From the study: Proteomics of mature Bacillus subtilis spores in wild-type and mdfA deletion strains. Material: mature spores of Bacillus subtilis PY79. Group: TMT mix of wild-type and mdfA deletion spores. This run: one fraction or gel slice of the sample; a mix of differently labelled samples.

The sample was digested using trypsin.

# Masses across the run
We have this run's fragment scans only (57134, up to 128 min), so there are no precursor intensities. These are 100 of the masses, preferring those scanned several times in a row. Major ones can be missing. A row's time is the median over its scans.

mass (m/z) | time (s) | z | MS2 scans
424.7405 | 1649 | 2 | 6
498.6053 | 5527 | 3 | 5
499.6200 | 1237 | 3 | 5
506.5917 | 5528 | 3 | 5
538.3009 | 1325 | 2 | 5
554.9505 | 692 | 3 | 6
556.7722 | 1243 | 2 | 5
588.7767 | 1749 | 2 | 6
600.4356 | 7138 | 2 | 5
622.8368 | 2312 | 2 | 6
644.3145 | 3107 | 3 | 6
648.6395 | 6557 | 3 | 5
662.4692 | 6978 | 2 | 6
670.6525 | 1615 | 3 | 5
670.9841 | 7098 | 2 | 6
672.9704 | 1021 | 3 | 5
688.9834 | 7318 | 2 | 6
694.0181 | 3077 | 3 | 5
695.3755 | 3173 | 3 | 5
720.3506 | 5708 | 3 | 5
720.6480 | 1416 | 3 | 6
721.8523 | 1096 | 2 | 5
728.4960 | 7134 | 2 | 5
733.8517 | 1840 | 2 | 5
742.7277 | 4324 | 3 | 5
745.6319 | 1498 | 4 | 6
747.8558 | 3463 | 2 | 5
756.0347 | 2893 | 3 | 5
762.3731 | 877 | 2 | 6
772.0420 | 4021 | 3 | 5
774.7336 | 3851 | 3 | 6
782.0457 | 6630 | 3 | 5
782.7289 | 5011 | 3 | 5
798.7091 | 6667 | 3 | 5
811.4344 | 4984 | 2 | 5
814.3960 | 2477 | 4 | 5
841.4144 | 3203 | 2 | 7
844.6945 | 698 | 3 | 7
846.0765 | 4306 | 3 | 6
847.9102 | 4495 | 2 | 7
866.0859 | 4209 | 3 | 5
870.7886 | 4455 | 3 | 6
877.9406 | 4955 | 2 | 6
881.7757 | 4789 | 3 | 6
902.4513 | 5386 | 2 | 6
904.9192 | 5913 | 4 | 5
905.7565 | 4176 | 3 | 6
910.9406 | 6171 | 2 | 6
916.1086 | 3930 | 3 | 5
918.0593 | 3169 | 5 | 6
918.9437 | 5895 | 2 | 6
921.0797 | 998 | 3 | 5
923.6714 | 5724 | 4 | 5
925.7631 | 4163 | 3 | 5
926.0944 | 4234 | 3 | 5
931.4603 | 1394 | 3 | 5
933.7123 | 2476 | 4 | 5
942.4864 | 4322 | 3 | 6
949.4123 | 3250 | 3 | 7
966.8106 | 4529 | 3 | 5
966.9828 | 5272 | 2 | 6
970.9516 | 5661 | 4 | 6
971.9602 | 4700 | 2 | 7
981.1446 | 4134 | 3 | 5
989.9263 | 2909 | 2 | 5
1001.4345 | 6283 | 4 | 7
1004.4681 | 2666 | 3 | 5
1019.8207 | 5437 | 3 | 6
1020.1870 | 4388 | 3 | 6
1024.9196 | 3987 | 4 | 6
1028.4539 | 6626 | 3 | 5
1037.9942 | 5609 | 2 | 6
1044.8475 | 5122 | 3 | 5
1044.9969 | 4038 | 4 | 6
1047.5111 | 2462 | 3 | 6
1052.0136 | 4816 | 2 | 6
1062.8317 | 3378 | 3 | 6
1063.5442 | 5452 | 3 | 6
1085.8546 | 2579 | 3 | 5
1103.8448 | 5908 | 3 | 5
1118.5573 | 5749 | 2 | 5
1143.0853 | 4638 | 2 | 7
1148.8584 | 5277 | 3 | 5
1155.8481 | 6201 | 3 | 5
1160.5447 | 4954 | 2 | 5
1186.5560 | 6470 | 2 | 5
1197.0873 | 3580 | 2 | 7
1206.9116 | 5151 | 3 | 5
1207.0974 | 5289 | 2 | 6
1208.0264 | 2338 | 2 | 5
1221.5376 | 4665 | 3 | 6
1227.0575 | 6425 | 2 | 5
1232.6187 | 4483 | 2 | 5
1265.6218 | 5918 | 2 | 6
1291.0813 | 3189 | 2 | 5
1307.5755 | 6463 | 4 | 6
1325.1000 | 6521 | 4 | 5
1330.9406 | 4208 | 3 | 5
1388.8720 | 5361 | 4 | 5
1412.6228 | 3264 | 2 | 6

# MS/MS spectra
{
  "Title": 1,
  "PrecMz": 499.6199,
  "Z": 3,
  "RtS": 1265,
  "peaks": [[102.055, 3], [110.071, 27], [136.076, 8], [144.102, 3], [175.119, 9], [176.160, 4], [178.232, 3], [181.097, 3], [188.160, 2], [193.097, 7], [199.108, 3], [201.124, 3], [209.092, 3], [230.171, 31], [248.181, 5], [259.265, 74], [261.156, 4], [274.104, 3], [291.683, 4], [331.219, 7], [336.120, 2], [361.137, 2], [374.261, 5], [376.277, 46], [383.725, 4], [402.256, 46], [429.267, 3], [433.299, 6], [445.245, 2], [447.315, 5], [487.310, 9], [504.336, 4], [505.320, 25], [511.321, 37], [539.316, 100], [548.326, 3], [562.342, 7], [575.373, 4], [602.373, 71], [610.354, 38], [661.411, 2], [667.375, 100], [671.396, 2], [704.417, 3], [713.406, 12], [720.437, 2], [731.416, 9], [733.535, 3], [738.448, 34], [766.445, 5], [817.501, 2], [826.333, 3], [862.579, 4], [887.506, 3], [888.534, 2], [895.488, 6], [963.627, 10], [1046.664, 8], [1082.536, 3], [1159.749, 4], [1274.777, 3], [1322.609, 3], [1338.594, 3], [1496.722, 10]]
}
What each peak is:
376.277 y1
505.320 y2
602.373 y3
731.416 y4
887.506 y6
331.219 b1
402.256 b2
539.316 b3
610.354 b4
667.375 b5
766.445 b6
383.725 b6^2
895.488 b7
487.310 y2-H2O
713.406 y4-H2O
261.156 b3-H2O^2
374.261 a2
511.321 a3
738.448 a6
102.055 imm E
110.071 imm H
230.171 tag ion
Putative peptide: (+229.16)-TAHAGVEPEK(+229.16) (confidence 99%)
Source protein: Uncharacterized protein YqjE (yqjE, P54542)

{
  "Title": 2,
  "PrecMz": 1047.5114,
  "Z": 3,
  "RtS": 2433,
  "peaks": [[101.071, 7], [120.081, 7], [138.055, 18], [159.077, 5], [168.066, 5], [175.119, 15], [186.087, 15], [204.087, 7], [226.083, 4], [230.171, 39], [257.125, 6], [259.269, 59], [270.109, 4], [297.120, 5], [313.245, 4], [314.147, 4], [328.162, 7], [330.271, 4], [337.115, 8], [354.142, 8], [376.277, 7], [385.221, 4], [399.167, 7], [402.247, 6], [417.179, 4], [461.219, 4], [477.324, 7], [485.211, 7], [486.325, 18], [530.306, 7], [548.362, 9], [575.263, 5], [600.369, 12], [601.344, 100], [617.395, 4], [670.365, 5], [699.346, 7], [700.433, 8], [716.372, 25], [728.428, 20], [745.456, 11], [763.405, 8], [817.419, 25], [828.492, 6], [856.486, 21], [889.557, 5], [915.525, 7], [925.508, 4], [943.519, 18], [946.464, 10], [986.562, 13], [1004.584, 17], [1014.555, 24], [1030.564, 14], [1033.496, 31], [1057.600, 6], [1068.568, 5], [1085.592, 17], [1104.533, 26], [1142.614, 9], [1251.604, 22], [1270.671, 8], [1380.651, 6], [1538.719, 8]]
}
What each peak is:
175.119 y1
402.247 y3
530.306 y4
601.344 y5
716.372 y6
817.419 y7
946.464 y8
1033.496 y9
1104.533 y10
1251.604 y11
1380.651 y12
1538.719 y14
486.325 b2
600.369 b3
728.428 b4
856.486 b5
943.519 b6
1014.555 b7
1085.592 b8
1142.614 b9
1270.671 b10
385.221 y3-NH3
699.346 y6-NH3
925.508 b6-H2O
1068.568 b8-NH3
330.271 a1
700.433 a4
828.492 a5
915.525 a6
986.562 a7
1057.600 a8
159.077 internal-SA
186.087 internal-GQ
257.125 internal-QQ
314.147 internal-QGQ
328.162 internal-AQQ
461.219 internal-QGQF
101.071 imm Q
120.081 imm F
230.171 tag ion
Putative peptide: K(+229.16)QNQQSAAGQGQFGTEFASETDAQQVR (confidence 99%)
Source protein: Small, acid-soluble spore protein gamma-type (sspE, P07784) (or a close relative)

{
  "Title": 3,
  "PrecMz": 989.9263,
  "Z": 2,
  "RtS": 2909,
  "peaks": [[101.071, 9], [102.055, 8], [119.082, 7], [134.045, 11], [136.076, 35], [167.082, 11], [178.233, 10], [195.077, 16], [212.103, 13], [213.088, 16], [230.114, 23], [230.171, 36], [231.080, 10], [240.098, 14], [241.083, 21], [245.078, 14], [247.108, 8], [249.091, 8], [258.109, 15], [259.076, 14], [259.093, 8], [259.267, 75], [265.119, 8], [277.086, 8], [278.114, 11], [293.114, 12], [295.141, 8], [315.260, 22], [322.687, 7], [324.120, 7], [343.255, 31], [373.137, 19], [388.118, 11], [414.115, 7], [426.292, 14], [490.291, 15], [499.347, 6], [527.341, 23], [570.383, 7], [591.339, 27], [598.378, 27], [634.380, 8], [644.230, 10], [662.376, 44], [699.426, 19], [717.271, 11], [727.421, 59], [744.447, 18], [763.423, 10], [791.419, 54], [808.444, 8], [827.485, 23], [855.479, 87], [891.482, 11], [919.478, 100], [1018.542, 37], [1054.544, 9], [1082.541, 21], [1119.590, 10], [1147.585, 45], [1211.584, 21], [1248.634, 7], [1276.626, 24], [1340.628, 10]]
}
What each peak is:
134.045 y1
343.255 b1
490.291 b2
591.339 b3
662.376 b4
791.419 b5
919.478 b6
1082.541 b7
1211.584 b8
1340.628 b9
245.078 y2-H2O
373.137 y3-H2O
426.292 b2-CH4SO
527.341 b3-CH4SO
598.378 b4-CH4SO
727.421 b5-CH4SO
855.479 b6-CH4SO
1018.542 b7-CH4SO
1147.585 b8-CH4SO
1276.626 b9-CH4SO
315.260 a1
634.380 a4
763.423 a5
891.482 a6
1054.544 a7
101.071 imm Q
102.055 imm E
136.076 imm Y
230.171 tag ion
Putative peptide: (+229.16)-LM(+15.99)TAEQYEEM(+15.99)TQED (confidence 99%)
Source protein: Glycine cleavage system H protein (gcvH, O32174)

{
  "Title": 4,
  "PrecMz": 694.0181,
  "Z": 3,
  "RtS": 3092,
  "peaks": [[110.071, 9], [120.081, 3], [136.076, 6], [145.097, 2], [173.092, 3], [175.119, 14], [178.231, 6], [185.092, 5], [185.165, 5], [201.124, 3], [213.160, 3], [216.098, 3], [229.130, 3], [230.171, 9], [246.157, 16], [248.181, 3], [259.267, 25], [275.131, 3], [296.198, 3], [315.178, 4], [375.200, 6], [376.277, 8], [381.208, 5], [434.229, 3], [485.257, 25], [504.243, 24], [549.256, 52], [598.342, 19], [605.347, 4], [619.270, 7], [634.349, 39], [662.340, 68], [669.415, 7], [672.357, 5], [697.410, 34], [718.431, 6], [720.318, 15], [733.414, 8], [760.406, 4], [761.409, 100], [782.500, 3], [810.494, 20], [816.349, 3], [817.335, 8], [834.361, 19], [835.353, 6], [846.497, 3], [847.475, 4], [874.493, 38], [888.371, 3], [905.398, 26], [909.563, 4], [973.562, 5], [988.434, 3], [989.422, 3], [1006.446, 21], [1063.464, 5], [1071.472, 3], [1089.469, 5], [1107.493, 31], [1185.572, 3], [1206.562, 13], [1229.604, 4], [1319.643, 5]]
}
What each peak is:
175.119 y1
246.157 y2
375.200 y3
504.243 y4
619.270 y5
720.318 y6
834.361 y7
905.398 y8
1006.446 y9
1107.493 y10
1206.562 y11
1319.643 y12
434.229 b2
549.256 b3
662.340 b4
761.409 b5
874.493 b6
973.562 b7
229.130 y2-NH3
816.349 y7-H2O
817.335 y7-NH3
888.371 y8-NH3
988.434 y9-H2O
989.422 y9-NH3
485.257 b3-CH4SO
598.342 b4-CH4SO
697.410 b5-CH4SO
810.494 b6-CH4SO
909.563 b7-CH4SO
634.349 a4
733.414 a5
846.497 a6
145.097 internal-TA-CO
173.092 internal-TA
185.165 internal-IV-CO
201.124 internal-VT
213.160 internal-IV
216.098 internal-NT
230.171 tag ion
Putative peptide: (+229.16)-GM(+15.99)DIVIVTTANTDEEAR (confidence 99%)
Source protein: Large ribosomal subunit protein uL5 (rplE, P12877)

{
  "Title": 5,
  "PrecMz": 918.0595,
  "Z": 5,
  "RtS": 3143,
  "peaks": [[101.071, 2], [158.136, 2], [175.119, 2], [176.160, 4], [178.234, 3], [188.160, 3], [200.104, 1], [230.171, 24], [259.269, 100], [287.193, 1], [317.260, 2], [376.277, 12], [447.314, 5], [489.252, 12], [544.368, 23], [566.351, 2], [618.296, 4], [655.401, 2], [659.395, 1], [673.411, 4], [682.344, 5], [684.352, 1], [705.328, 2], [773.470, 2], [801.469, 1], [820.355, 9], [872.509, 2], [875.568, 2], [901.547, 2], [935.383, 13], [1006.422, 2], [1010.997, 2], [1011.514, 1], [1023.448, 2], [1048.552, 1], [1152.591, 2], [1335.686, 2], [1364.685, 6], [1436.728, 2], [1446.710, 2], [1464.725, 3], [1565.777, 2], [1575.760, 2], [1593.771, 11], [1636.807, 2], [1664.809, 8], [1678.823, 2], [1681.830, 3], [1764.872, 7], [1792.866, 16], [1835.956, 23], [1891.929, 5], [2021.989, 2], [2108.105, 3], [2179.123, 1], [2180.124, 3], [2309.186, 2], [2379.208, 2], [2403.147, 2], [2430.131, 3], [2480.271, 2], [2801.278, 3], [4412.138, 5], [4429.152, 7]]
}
What each peak is:
376.277 y1
447.314 y2
544.368 y3
673.411 y4
801.469 y5
872.509 y6
2108.105 y15
2379.208 y18
2480.271 y19
287.193 b1
489.252 b3
618.296 b4
705.328 b5
820.355 b6
935.383 b7
1006.422 b8
682.344 b9^2
1464.725 b10
1593.771 b11
1664.809 b12
1792.866 b13
1891.929 b14
2801.278 b23
655.401 y4-H2O
1446.710 b10-H2O
1575.760 b11-H2O
1436.728 a10
1565.777 a11
1636.807 a12
1764.872 a13
200.104 internal-AQ
659.395 internal-AK(+229.16)TE
101.071 imm Q
230.171 tag ion
Putative peptide: (+229.16)-GSDESDDAK(+229.16)TEAQVQSTAEAGQDVAK(+229.16)EEQAQEPAK(+229.16) plus a sodium ion in place of a proton (+21.982 Da), site not determined (confidence 90%)
Source protein: Dihydrolipoyllysine-residue acetyltransferase component of pyruvate dehydrogenase complex (pdhC, P21883)

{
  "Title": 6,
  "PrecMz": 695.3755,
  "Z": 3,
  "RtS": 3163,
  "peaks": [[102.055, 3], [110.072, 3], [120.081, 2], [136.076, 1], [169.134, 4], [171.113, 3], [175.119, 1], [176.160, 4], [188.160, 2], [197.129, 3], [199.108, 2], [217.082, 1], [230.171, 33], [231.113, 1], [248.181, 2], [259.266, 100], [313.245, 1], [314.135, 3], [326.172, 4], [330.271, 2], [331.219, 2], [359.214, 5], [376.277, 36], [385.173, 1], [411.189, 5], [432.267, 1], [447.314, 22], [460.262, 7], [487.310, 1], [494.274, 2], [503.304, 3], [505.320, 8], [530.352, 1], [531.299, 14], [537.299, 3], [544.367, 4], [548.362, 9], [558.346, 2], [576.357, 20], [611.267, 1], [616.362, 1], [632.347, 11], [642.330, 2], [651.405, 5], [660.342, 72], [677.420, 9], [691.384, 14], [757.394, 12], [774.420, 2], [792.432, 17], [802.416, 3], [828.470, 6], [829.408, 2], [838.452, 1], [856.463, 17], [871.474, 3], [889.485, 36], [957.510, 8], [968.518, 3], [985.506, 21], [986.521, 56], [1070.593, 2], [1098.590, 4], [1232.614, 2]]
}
What each peak is:
376.277 y1
505.320 y2
576.357 y3
691.384 y4
792.432 y5
889.485 y6
359.214 b1
460.262 b2
531.299 b3
660.342 b4
757.394 b5
856.463 b6
985.506 b7
1098.590 b8
487.310 y2-H2O
558.346 y3-H2O
774.420 y5-H2O
871.474 y6-H2O
642.330 b4-H2O
838.452 b6-H2O
331.219 a1
432.267 a2
503.304 a3
632.347 a4
828.470 a6
957.510 a7
1070.593 a8
169.134 internal-PV-CO
171.113 internal-PT-CO
197.129 internal-PV
199.108 internal-PT
217.082 internal-TD
314.135 internal-PTD
326.172 internal-EPV
385.173 internal-PTDA
411.189 internal-PPTD
611.267 internal-PPTDAE
102.055 imm E
230.171 tag ion
Putative peptide: (+229.16)-ETAEPVELPPTDAEK(+229.16) (confidence 99%)
Source protein: Peptide deformylase 2 (defB, Q45495)

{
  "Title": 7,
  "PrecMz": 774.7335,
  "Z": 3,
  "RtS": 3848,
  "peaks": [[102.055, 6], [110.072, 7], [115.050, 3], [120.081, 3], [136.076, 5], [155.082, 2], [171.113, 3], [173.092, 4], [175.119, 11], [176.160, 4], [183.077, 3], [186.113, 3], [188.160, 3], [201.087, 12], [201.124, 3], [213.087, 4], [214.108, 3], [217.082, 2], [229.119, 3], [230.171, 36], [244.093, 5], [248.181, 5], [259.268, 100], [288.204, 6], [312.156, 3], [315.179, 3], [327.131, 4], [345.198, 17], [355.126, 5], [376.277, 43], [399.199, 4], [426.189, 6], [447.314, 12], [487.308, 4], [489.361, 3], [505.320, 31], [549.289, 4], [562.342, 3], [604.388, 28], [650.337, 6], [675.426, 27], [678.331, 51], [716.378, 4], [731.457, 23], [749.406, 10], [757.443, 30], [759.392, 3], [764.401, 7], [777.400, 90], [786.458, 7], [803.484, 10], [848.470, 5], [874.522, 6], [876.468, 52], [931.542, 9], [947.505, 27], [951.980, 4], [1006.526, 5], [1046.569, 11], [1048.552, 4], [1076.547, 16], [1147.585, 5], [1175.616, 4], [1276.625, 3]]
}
What each peak is:
376.277 y1
505.320 y2
604.388 y3
675.426 y4
803.484 y5
874.522 y6
931.542 y7
1046.569 y8
1175.616 y9
345.198 b1
549.289 b3
678.331 b4
777.400 b5
876.468 b6
947.505 b7
1076.547 b8
1147.585 b9
1276.625 b10
487.308 y2-H2O
786.458 y5-NH3
764.401 y13-H2O^2
951.980 y16-H2O^2
759.392 b5-H2O
650.337 a4
749.406 a5
848.470 a6
1048.552 a8
171.113 internal-VA
173.092 internal-AE-CO
183.077 internal-AE-H2O
201.087 internal-AE
201.124 internal-EV-CO
229.119 internal-EV
244.093 internal-N(+0.98)GA
102.055 imm E
120.081 imm F
230.171 tag ion
Putative peptide: (+229.16)-N(+0.98)GFEVVAEAEN(+0.98)GAQAVEK(+229.16) (confidence 99%)
Source protein: Chemotaxis protein CheY (cheY, P24072)

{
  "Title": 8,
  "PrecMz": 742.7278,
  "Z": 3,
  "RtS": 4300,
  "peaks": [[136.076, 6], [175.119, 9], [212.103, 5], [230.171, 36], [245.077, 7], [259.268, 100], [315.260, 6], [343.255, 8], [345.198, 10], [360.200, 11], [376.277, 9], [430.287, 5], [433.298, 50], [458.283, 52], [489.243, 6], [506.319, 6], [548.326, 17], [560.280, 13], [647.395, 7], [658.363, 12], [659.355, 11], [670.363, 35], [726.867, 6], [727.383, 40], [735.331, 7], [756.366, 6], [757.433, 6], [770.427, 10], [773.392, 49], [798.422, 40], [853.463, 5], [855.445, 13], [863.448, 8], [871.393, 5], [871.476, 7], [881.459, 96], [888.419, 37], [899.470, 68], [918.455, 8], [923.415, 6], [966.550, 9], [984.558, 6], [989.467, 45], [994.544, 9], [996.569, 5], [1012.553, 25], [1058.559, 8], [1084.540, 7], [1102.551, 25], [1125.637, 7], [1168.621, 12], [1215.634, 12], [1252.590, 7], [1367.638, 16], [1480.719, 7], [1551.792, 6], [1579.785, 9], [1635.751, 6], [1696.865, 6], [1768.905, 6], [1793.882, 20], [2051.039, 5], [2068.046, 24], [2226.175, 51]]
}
What each peak is:
175.119 y1
360.200 y3
489.243 y4
560.280 y5
659.355 y6
773.392 y7
345.198 b1
458.283 b2
670.363 b4
727.383 b5
798.422 b6
899.470 b7
1012.553 b8
1125.637 b9
756.366 y7-NH3
1084.540 y10-NH3
881.459 b7-H2O
994.544 b8-H2O
430.287 a2
770.427 a6
871.476 a7
984.558 a8
230.171 tag ion
Putative peptide: (+229.16)-DLPDGATIILTNNVAEQGR (confidence 90%)
Source protein: Methionine-binding lipoprotein MetQ (metQ, O32167)

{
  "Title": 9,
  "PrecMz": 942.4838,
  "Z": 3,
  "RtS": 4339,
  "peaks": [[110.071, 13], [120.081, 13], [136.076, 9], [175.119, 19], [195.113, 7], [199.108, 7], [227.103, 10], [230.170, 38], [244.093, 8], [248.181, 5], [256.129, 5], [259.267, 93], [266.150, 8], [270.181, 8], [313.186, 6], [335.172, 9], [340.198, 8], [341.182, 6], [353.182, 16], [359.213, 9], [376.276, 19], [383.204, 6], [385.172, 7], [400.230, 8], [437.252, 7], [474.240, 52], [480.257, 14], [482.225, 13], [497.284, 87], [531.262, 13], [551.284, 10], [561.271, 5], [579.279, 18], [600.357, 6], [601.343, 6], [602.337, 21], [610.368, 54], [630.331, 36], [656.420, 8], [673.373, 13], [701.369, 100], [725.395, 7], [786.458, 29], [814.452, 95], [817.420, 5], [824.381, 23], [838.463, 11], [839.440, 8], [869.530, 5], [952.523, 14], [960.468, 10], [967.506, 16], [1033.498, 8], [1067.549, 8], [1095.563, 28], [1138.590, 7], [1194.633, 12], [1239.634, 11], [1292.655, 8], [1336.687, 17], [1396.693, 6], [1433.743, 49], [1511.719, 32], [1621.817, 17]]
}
What each peak is:
175.119 y1
400.230 y4
497.284 y5
610.368 y6
725.395 y7
839.440 y8
952.523 y9
1067.549 y10
1138.590 y11
1239.634 y12
1336.687 y13
1433.743 y14
359.213 b1
474.240 b2
531.262 b3
630.331 b4
701.369 b5
814.452 b6
383.204 y4-NH3
480.257 y5-NH3
602.337 a4
673.373 a5
786.458 a6
195.113 internal-PP
199.108 internal-PT
227.103 internal-PE
256.129 internal-PAS
266.150 internal-PPA
353.182 internal-PPAS
385.172 internal-ASPE
482.225 internal-PASPE
579.279 internal-PPASPE
230.170 tag ion
Putative peptide: (+229.16)-EN(+0.98)GVALPPASPEPPTADLNDIPPGAR (confidence 99%)
Source protein: Uncharacterized protein YvdQ (yvdQ, O06998)

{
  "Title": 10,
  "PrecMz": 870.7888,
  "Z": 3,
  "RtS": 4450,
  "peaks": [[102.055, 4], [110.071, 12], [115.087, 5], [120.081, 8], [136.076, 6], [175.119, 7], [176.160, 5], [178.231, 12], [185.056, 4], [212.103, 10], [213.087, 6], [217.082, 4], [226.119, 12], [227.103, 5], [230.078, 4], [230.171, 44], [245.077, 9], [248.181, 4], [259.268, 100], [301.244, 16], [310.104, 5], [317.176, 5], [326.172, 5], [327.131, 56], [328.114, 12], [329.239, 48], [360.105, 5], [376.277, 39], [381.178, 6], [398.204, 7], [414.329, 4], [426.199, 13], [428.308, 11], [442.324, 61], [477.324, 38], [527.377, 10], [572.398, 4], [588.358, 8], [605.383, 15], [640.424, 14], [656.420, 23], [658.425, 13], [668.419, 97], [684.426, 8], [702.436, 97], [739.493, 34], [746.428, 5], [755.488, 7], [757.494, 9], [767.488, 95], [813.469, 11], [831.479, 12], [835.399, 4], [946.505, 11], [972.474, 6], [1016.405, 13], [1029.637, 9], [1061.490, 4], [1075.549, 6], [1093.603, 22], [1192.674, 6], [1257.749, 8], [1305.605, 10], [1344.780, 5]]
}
What each peak is:
376.277 y1
477.324 y2
605.383 y3
702.436 y4
831.479 y5
946.505 y6
1075.549 y7
1305.605 y9
329.239 b1
442.324 b2
668.419 b4
767.488 b5
1093.603 b8
1192.674 b9
588.358 y3-NH3
684.426 y4-H2O
813.469 y5-H2O
301.244 a1
414.329 a2
640.424 a4
739.493 a5
212.103 internal-PN
217.082 internal-N(+0.98)E-CO
226.119 internal-PQ
227.103 internal-PE
230.078 internal-ND
245.077 internal-N(+0.98)E
326.172 internal-PEV
327.131 internal-PND
360.105 internal-DN(+0.98)E
426.199 internal-VPND
102.055 imm E
230.171 tag ion
Putative peptide: (+229.16)-VLPEVPNDVIDN(+0.98)EDEPQTK(+229.16) (confidence 95%)
Source protein: Probable spore germination lipoprotein YlaJ (ylaJ, O07634)

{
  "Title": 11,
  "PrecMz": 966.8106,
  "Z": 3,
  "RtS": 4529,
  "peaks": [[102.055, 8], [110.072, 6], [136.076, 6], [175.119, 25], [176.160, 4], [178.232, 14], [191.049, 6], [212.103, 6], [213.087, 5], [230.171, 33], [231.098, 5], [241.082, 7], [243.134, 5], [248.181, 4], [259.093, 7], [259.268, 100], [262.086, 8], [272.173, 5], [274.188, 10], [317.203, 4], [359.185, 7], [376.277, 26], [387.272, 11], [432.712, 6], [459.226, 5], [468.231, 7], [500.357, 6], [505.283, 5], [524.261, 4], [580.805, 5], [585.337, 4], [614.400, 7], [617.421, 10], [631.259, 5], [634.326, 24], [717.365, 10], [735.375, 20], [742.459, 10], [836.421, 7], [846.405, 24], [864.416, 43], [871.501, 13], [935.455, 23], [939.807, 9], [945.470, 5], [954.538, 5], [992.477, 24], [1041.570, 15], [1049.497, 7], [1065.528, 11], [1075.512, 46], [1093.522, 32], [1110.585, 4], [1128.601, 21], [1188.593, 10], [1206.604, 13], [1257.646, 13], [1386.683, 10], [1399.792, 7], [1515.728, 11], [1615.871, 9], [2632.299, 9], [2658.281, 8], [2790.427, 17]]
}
What each peak is:
175.119 y1
274.188 y2
387.272 y3
500.357 y4
614.400 y5
742.459 y6
871.501 y7
317.203 b1
505.283 b3
634.326 b4
735.375 b5
864.416 b6
935.455 b7
992.477 b8
1093.522 b9
1206.604 b10
954.538 y8-CH4SO
1041.570 y9-CH4SO
1128.601 y10-CH4SO
1257.646 y11-CH4SO
1386.683 y12-CH4SO
1515.728 y13-CH4SO
945.470 y16-NH3^2
717.365 b5-H2O
846.405 b6-H2O
1075.512 b9-H2O
1188.593 b10-H2O
836.421 a6
1065.528 a9
213.087 internal-TE-H2O
231.098 internal-TE
241.082 internal-EE-H2O
243.134 internal-IE
259.093 internal-EE
102.055 imm E
230.171 tag ion
Putative peptide: (+229.16)-SSTETEAGTLIEEESSM(+15.99)EQNLIVR (confidence 99%)
Source protein: Aspartokinase 2 (lysC, P08495)

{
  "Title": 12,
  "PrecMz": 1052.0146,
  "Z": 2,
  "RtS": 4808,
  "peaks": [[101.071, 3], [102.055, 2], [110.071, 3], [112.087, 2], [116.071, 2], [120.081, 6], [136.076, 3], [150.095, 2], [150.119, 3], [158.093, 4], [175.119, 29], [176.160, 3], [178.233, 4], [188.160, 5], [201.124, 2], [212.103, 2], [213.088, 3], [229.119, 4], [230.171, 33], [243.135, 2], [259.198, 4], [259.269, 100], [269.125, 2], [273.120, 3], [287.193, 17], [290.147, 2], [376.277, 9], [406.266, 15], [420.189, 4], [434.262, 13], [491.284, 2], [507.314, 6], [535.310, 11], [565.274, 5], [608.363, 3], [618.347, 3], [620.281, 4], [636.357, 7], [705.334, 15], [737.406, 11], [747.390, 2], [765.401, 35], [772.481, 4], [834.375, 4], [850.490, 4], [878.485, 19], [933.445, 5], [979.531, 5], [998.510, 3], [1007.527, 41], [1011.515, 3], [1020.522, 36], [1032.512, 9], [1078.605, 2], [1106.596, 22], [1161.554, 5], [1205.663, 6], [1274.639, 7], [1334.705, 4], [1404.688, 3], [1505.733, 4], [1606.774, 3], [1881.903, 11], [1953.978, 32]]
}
What each peak is:
175.119 y1
290.147 y2
565.274 y4
287.193 b1
434.262 b2
535.310 b3
636.357 b4
765.401 b5
878.485 b6
1007.527 b7
1106.596 b8
1205.663 b9
1334.705 b10
158.093 y1-NH3
273.120 y2-NH3
420.189 y3-NH3
705.334 y6-CH4SO
834.375 y7-CH4SO
933.445 y8-CH4SO
1032.512 y9-CH4SO
1161.554 y10-CH4SO
1274.639 y11-CH4SO
618.347 b4-H2O
747.390 b5-H2O
259.198 a1
406.266 a2
507.314 a3
608.363 a4
737.406 a5
850.490 a6
979.531 a7
1078.605 a8
201.124 internal-EV-CO
229.119 internal-EV
243.135 internal-EL
101.071 imm Q
102.055 imm E
112.087 imm R-NH3
120.081 imm F
230.171 tag ion
Putative peptide: (+229.16)-GFTTELEVVEGM(+15.99)QFDR (confidence 99%)
Source protein: Chaperonin GroEL (groEL, P28598)

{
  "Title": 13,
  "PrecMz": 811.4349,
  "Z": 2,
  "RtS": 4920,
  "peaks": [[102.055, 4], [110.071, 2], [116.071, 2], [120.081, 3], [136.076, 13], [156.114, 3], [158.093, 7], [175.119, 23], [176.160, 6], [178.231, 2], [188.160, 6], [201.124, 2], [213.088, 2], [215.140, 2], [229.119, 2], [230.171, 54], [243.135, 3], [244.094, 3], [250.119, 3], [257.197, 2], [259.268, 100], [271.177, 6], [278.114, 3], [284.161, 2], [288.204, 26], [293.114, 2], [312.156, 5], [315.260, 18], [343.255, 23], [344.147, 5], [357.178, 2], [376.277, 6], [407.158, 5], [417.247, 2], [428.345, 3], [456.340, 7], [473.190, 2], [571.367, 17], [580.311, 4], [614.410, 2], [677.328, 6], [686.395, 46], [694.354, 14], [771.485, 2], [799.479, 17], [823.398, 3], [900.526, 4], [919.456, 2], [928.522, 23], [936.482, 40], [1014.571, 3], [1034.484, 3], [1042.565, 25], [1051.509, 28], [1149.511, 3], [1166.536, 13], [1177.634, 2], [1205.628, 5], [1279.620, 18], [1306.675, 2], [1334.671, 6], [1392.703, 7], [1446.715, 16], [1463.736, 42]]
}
What each peak is:
175.119 y1
288.204 y2
417.247 y3
580.311 y4
694.354 y5
823.398 y6
936.482 y7
1051.509 y8
1166.536 y9
1279.620 y10
343.255 b1
456.340 b2
571.367 b3
686.395 b4
799.479 b5
928.522 b6
1042.565 b7
1205.628 b8
1334.671 b9
158.093 y1-NH3
271.177 y2-NH3
677.328 y5-NH3
919.456 y7-NH3
1034.484 y8-NH3
1149.511 y9-NH3
315.260 a1
428.345 a2
771.485 a5
900.526 a6
1014.571 a7
1177.634 a8
1306.675 a9
201.124 internal-IN(+0.98)-CO
215.140 internal-LE-CO
229.119 internal-IN(+0.98)
243.135 internal-LE
244.094 internal-EN
250.119 internal-NY-CO
278.114 internal-NY
293.114 internal-YE
344.147 internal-IN(+0.98)D
357.178 internal-LEN
407.158 internal-ENY
473.190 internal-N(+0.98)DLE
102.055 imm E
136.076 imm Y
230.171 tag ion
Putative peptide: (+229.16)-LIN(+0.98)DLENYELR (confidence 99%)
Source protein: Probable NADH-dependent butanol dehydrogenase 1 (yugJ, O05239)

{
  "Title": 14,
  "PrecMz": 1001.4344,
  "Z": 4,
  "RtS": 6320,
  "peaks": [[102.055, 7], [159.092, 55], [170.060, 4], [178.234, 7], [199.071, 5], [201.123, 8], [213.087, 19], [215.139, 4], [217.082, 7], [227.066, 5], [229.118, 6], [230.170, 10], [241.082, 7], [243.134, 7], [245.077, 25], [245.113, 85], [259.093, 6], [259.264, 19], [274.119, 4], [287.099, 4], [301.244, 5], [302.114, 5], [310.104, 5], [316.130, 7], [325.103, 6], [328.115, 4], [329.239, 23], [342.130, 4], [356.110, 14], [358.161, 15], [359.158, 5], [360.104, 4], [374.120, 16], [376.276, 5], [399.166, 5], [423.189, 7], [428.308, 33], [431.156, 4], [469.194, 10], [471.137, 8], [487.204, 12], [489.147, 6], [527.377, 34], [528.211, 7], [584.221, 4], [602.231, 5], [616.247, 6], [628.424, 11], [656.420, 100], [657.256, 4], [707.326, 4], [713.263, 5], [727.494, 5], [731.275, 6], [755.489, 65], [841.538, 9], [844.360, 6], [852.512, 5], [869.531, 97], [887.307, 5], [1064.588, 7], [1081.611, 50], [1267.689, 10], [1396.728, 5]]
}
What each peak is:
245.113 y2
359.158 y3
329.239 b1
428.308 b2
527.377 b3
656.420 b4
755.489 b5
869.531 b6
1081.611 b8
1267.689 b9
1396.728 b10
342.130 y3-NH3
852.512 b6-NH3
1064.588 b8-NH3
301.244 a1
628.424 a4
727.494 a5
841.538 a6
201.123 internal-VE-CO
213.087 internal-PD
215.139 internal-EL-CO
217.082 internal-ED-CO
227.066 internal-ED-H2O
229.118 internal-VE
241.082 internal-EE-H2O
243.134 internal-EL
245.077 internal-ED
259.093 internal-EE
274.119 internal-DW-CO
302.114 internal-DW
316.130 internal-WE
356.110 internal-EED-H2O
358.161 internal-DEL
360.104 internal-EDD
374.120 internal-EED
399.166 internal-PDW
431.156 internal-DWE
487.204 internal-EDEL
489.147 internal-EEDD
528.211 internal-PDWE
657.256 internal-PDWEE
102.055 imm E
159.092 imm W
230.170 tag ion
Putative peptide: (+229.16)-VVVEVNPDWEEDDEEDWEDELDEELEDINPE (confidence 90%)
Source protein: Spore coat protein E (cotE, P14016)

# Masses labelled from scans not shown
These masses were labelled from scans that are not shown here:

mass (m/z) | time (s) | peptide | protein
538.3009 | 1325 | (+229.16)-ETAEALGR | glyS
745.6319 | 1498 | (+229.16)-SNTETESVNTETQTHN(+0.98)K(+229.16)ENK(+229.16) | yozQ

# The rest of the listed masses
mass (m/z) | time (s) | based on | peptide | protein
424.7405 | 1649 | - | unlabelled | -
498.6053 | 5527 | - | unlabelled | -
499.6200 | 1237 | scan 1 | (+229.16)-TAHAGVEPEK(+229.16) | yqjE
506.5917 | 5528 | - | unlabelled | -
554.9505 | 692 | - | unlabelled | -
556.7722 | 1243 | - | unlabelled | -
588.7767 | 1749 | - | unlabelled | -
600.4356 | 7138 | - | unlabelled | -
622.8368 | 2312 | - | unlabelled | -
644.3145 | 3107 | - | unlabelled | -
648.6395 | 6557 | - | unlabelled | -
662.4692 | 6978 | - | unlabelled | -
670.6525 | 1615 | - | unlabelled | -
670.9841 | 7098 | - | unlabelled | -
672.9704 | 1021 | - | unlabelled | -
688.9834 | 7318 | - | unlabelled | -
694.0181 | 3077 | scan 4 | (+229.16)-GM(+15.99)DIVIVTTANTDEEAR | rplE
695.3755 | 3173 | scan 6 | (+229.16)-ETAEPVELPPTDAEK(+229.16) | defB
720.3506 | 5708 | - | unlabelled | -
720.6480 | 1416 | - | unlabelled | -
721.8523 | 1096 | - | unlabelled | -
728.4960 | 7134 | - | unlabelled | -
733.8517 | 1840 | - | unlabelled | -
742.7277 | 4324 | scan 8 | (+229.16)-DLPDGATIILTNNVAEQGR | metQ
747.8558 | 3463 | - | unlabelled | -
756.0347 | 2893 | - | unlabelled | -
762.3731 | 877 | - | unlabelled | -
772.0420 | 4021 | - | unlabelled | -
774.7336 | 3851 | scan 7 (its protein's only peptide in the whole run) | (+229.16)-N(+0.98)GFEVVAEAEN(+0.98)GAQAVEK(+229.16) | cheY (rests on one peptide)
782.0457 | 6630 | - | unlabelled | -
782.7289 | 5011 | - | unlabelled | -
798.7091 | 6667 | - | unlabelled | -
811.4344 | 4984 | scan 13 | (+229.16)-LIN(+0.98)DLENYELR | yugJ
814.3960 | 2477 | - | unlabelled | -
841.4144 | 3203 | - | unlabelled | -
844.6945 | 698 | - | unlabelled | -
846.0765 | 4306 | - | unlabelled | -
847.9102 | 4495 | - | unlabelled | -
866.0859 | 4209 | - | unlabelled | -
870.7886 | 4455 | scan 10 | (+229.16)-VLPEVPNDVIDN(+0.98)EDEPQTK(+229.16) | ylaJ
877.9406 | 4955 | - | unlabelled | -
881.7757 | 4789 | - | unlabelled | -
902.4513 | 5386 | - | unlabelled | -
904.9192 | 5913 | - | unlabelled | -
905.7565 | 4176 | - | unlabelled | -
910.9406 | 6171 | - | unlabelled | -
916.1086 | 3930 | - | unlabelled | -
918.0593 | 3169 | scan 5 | (+229.16)-GSDESDDAK(+229.16)TEAQVQSTAEAGQDVAK(+229.16)EEQAQEPAK(+229.16), carrying a sodium ion in place of a proton (+21.982 Da) at an undetermined site | pdhC
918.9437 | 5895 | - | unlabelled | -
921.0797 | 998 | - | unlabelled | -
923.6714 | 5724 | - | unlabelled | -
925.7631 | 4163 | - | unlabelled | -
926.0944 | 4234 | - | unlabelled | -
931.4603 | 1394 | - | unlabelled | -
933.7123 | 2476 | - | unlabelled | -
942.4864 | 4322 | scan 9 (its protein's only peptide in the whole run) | (+229.16)-EN(+0.98)GVALPPASPEPPTADLNDIPPGAR | yvdQ (rests on one peptide)
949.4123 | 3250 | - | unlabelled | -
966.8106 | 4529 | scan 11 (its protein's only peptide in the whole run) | (+229.16)-SSTETEAGTLIEEESSM(+15.99)EQNLIVR | lysC (rests on one peptide)
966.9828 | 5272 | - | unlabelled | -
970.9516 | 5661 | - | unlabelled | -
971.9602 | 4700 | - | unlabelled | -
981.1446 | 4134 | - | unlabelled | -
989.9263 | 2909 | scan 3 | (+229.16)-LM(+15.99)TAEQYEEM(+15.99)TQED | gcvH
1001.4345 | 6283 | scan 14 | (+229.16)-VVVEVNPDWEEDDEEDWEDELDEELEDINPE | cotE
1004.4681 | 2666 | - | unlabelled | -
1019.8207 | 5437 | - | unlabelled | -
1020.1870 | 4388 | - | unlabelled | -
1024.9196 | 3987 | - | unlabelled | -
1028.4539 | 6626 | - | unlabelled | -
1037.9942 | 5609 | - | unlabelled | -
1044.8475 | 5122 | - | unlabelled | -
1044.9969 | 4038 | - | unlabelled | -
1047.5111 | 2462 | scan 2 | K(+229.16)QNQQSAAGQGQFGTEFASETDAQQVR | sspE (or a close relative)
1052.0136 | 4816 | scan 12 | (+229.16)-GFTTELEVVEGM(+15.99)QFDR | groEL
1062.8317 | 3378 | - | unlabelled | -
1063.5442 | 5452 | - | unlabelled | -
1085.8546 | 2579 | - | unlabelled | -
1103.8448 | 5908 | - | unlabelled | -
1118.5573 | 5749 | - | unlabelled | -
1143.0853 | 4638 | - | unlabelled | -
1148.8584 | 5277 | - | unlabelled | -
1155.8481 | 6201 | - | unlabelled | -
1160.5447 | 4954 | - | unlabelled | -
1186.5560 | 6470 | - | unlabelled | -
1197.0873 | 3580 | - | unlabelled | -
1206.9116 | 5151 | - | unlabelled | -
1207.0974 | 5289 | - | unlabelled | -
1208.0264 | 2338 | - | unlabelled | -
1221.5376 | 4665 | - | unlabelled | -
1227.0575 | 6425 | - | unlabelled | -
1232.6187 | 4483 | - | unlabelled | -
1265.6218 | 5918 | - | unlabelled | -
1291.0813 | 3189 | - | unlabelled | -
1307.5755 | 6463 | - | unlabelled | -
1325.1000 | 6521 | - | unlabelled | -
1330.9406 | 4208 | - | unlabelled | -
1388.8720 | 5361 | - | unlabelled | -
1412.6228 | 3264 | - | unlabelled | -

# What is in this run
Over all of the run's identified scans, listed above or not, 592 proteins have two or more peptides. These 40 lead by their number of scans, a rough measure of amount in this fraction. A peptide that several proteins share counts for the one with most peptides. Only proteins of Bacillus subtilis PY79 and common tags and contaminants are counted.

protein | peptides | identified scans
Spore coat protein E (cotE, P14016) | 28 | 222
Cold shock protein CspD (cspD, P51777) | 4 | 212
Elongation factor Tu (tuf, P33166) | 27 | 206
Chaperonin GroEL (groEL, P28598) | 20 | 115
Trigger factor (tig, P80698) | 17 | 105
Small, acid-soluble spore protein gamma-type (sspE, P07784) | 23 | 102
DNA-directed RNA polymerase subunit beta (rpoB, P37870) | 22 | 99
Spore coat protein B (cotB, P07789) | 13 | 78
Superoxide dismutase [Mn] (sodA, P54375) | 10 | 74
Elongation factor G (fusA, P80868) | 17 | 67
Small ribosomal subunit protein bS1 homolog (ypfD, P38494) | 15 | 66
Dihydrolipoyllysine-residue acetyltransferase component of pyruvate dehydrogenase complex (pdhC, P21883) | 17 | 61
Spore coat protein F-like protein YhcQ (yhcQ, P54601) | 8 | 61
Pyruvate dehydrogenase E1 component subunit beta (pdhB, P21882) | 14 | 59
DNA-directed RNA polymerase subunit beta' (rpoC, P37871) | 14 | 51
Uncharacterized protein YqfX (yqfX, P54481) | 10 | 51
Negative regulator of genetic competence ClpC/MecB (clpC, P37571) | 16 | 49
Protein CotJC (cotJC, Q45538) | 9 | 48
Enolase (eno, P37869) | 8 | 47
Surfactin synthase subunit 2 (srfAB, Q04747) | 20 | 46
Small, acid-soluble spore protein Tlp (tlp, Q45060) | 11 | 46
Alkyl hydroperoxide reductase C (ahpC, P80239) | 4 | 45
Sporulation protein YpeB (ypeB, P38490) | 10 | 44
Pyruvate kinase (pyk, P80885) | 9 | 44
Probable NADH-dependent butanol dehydrogenase 1 (yugJ, O05239) | 5 | 44
Dihydrolipoyl dehydrogenase (pdhD, P21880) | 8 | 43
Protein translocase subunit SecA (secA, P28366) | 16 | 42
Ribonuclease R (rnr, O32231) | 15 | 41
Cortical fragment-lytic enzyme (sleL, P37531) | 13 | 41
Phosphoglycerate kinase (pgk, P40924) | 14 | 39
ATP-dependent Clp protease proteolytic subunit (clpP, P80244) | 5 | 39
FMN-dependent NADH:quinone oxidoreductase 2 (azoR2, O32224) | 4 | 38
Stage V sporulation protein T (spoVT, P37554) | 10 | 37
Chaperone protein DnaK (dnaK, P17820) | 10 | 37
Keratin, type I cytoskeletal 9 (KRT9, P35527, Homo sapiens), a common contaminant | 8 | 37
Probable spore germination lipoprotein YhcN (yhcN, P54598) | 11 | 36
Pyruvate dehydrogenase E1 component subunit alpha (pdhA, P21881) | 11 | 35
Polyribonucleotide nucleotidyltransferase (pnp, P50849) | 9 | 35
Glyceraldehyde-3-phosphate dehydrogenase 1 (gapA, P09124) | 9 | 35
Uncharacterized protein YozQ (yozQ, Q7WY68) | 8 | 35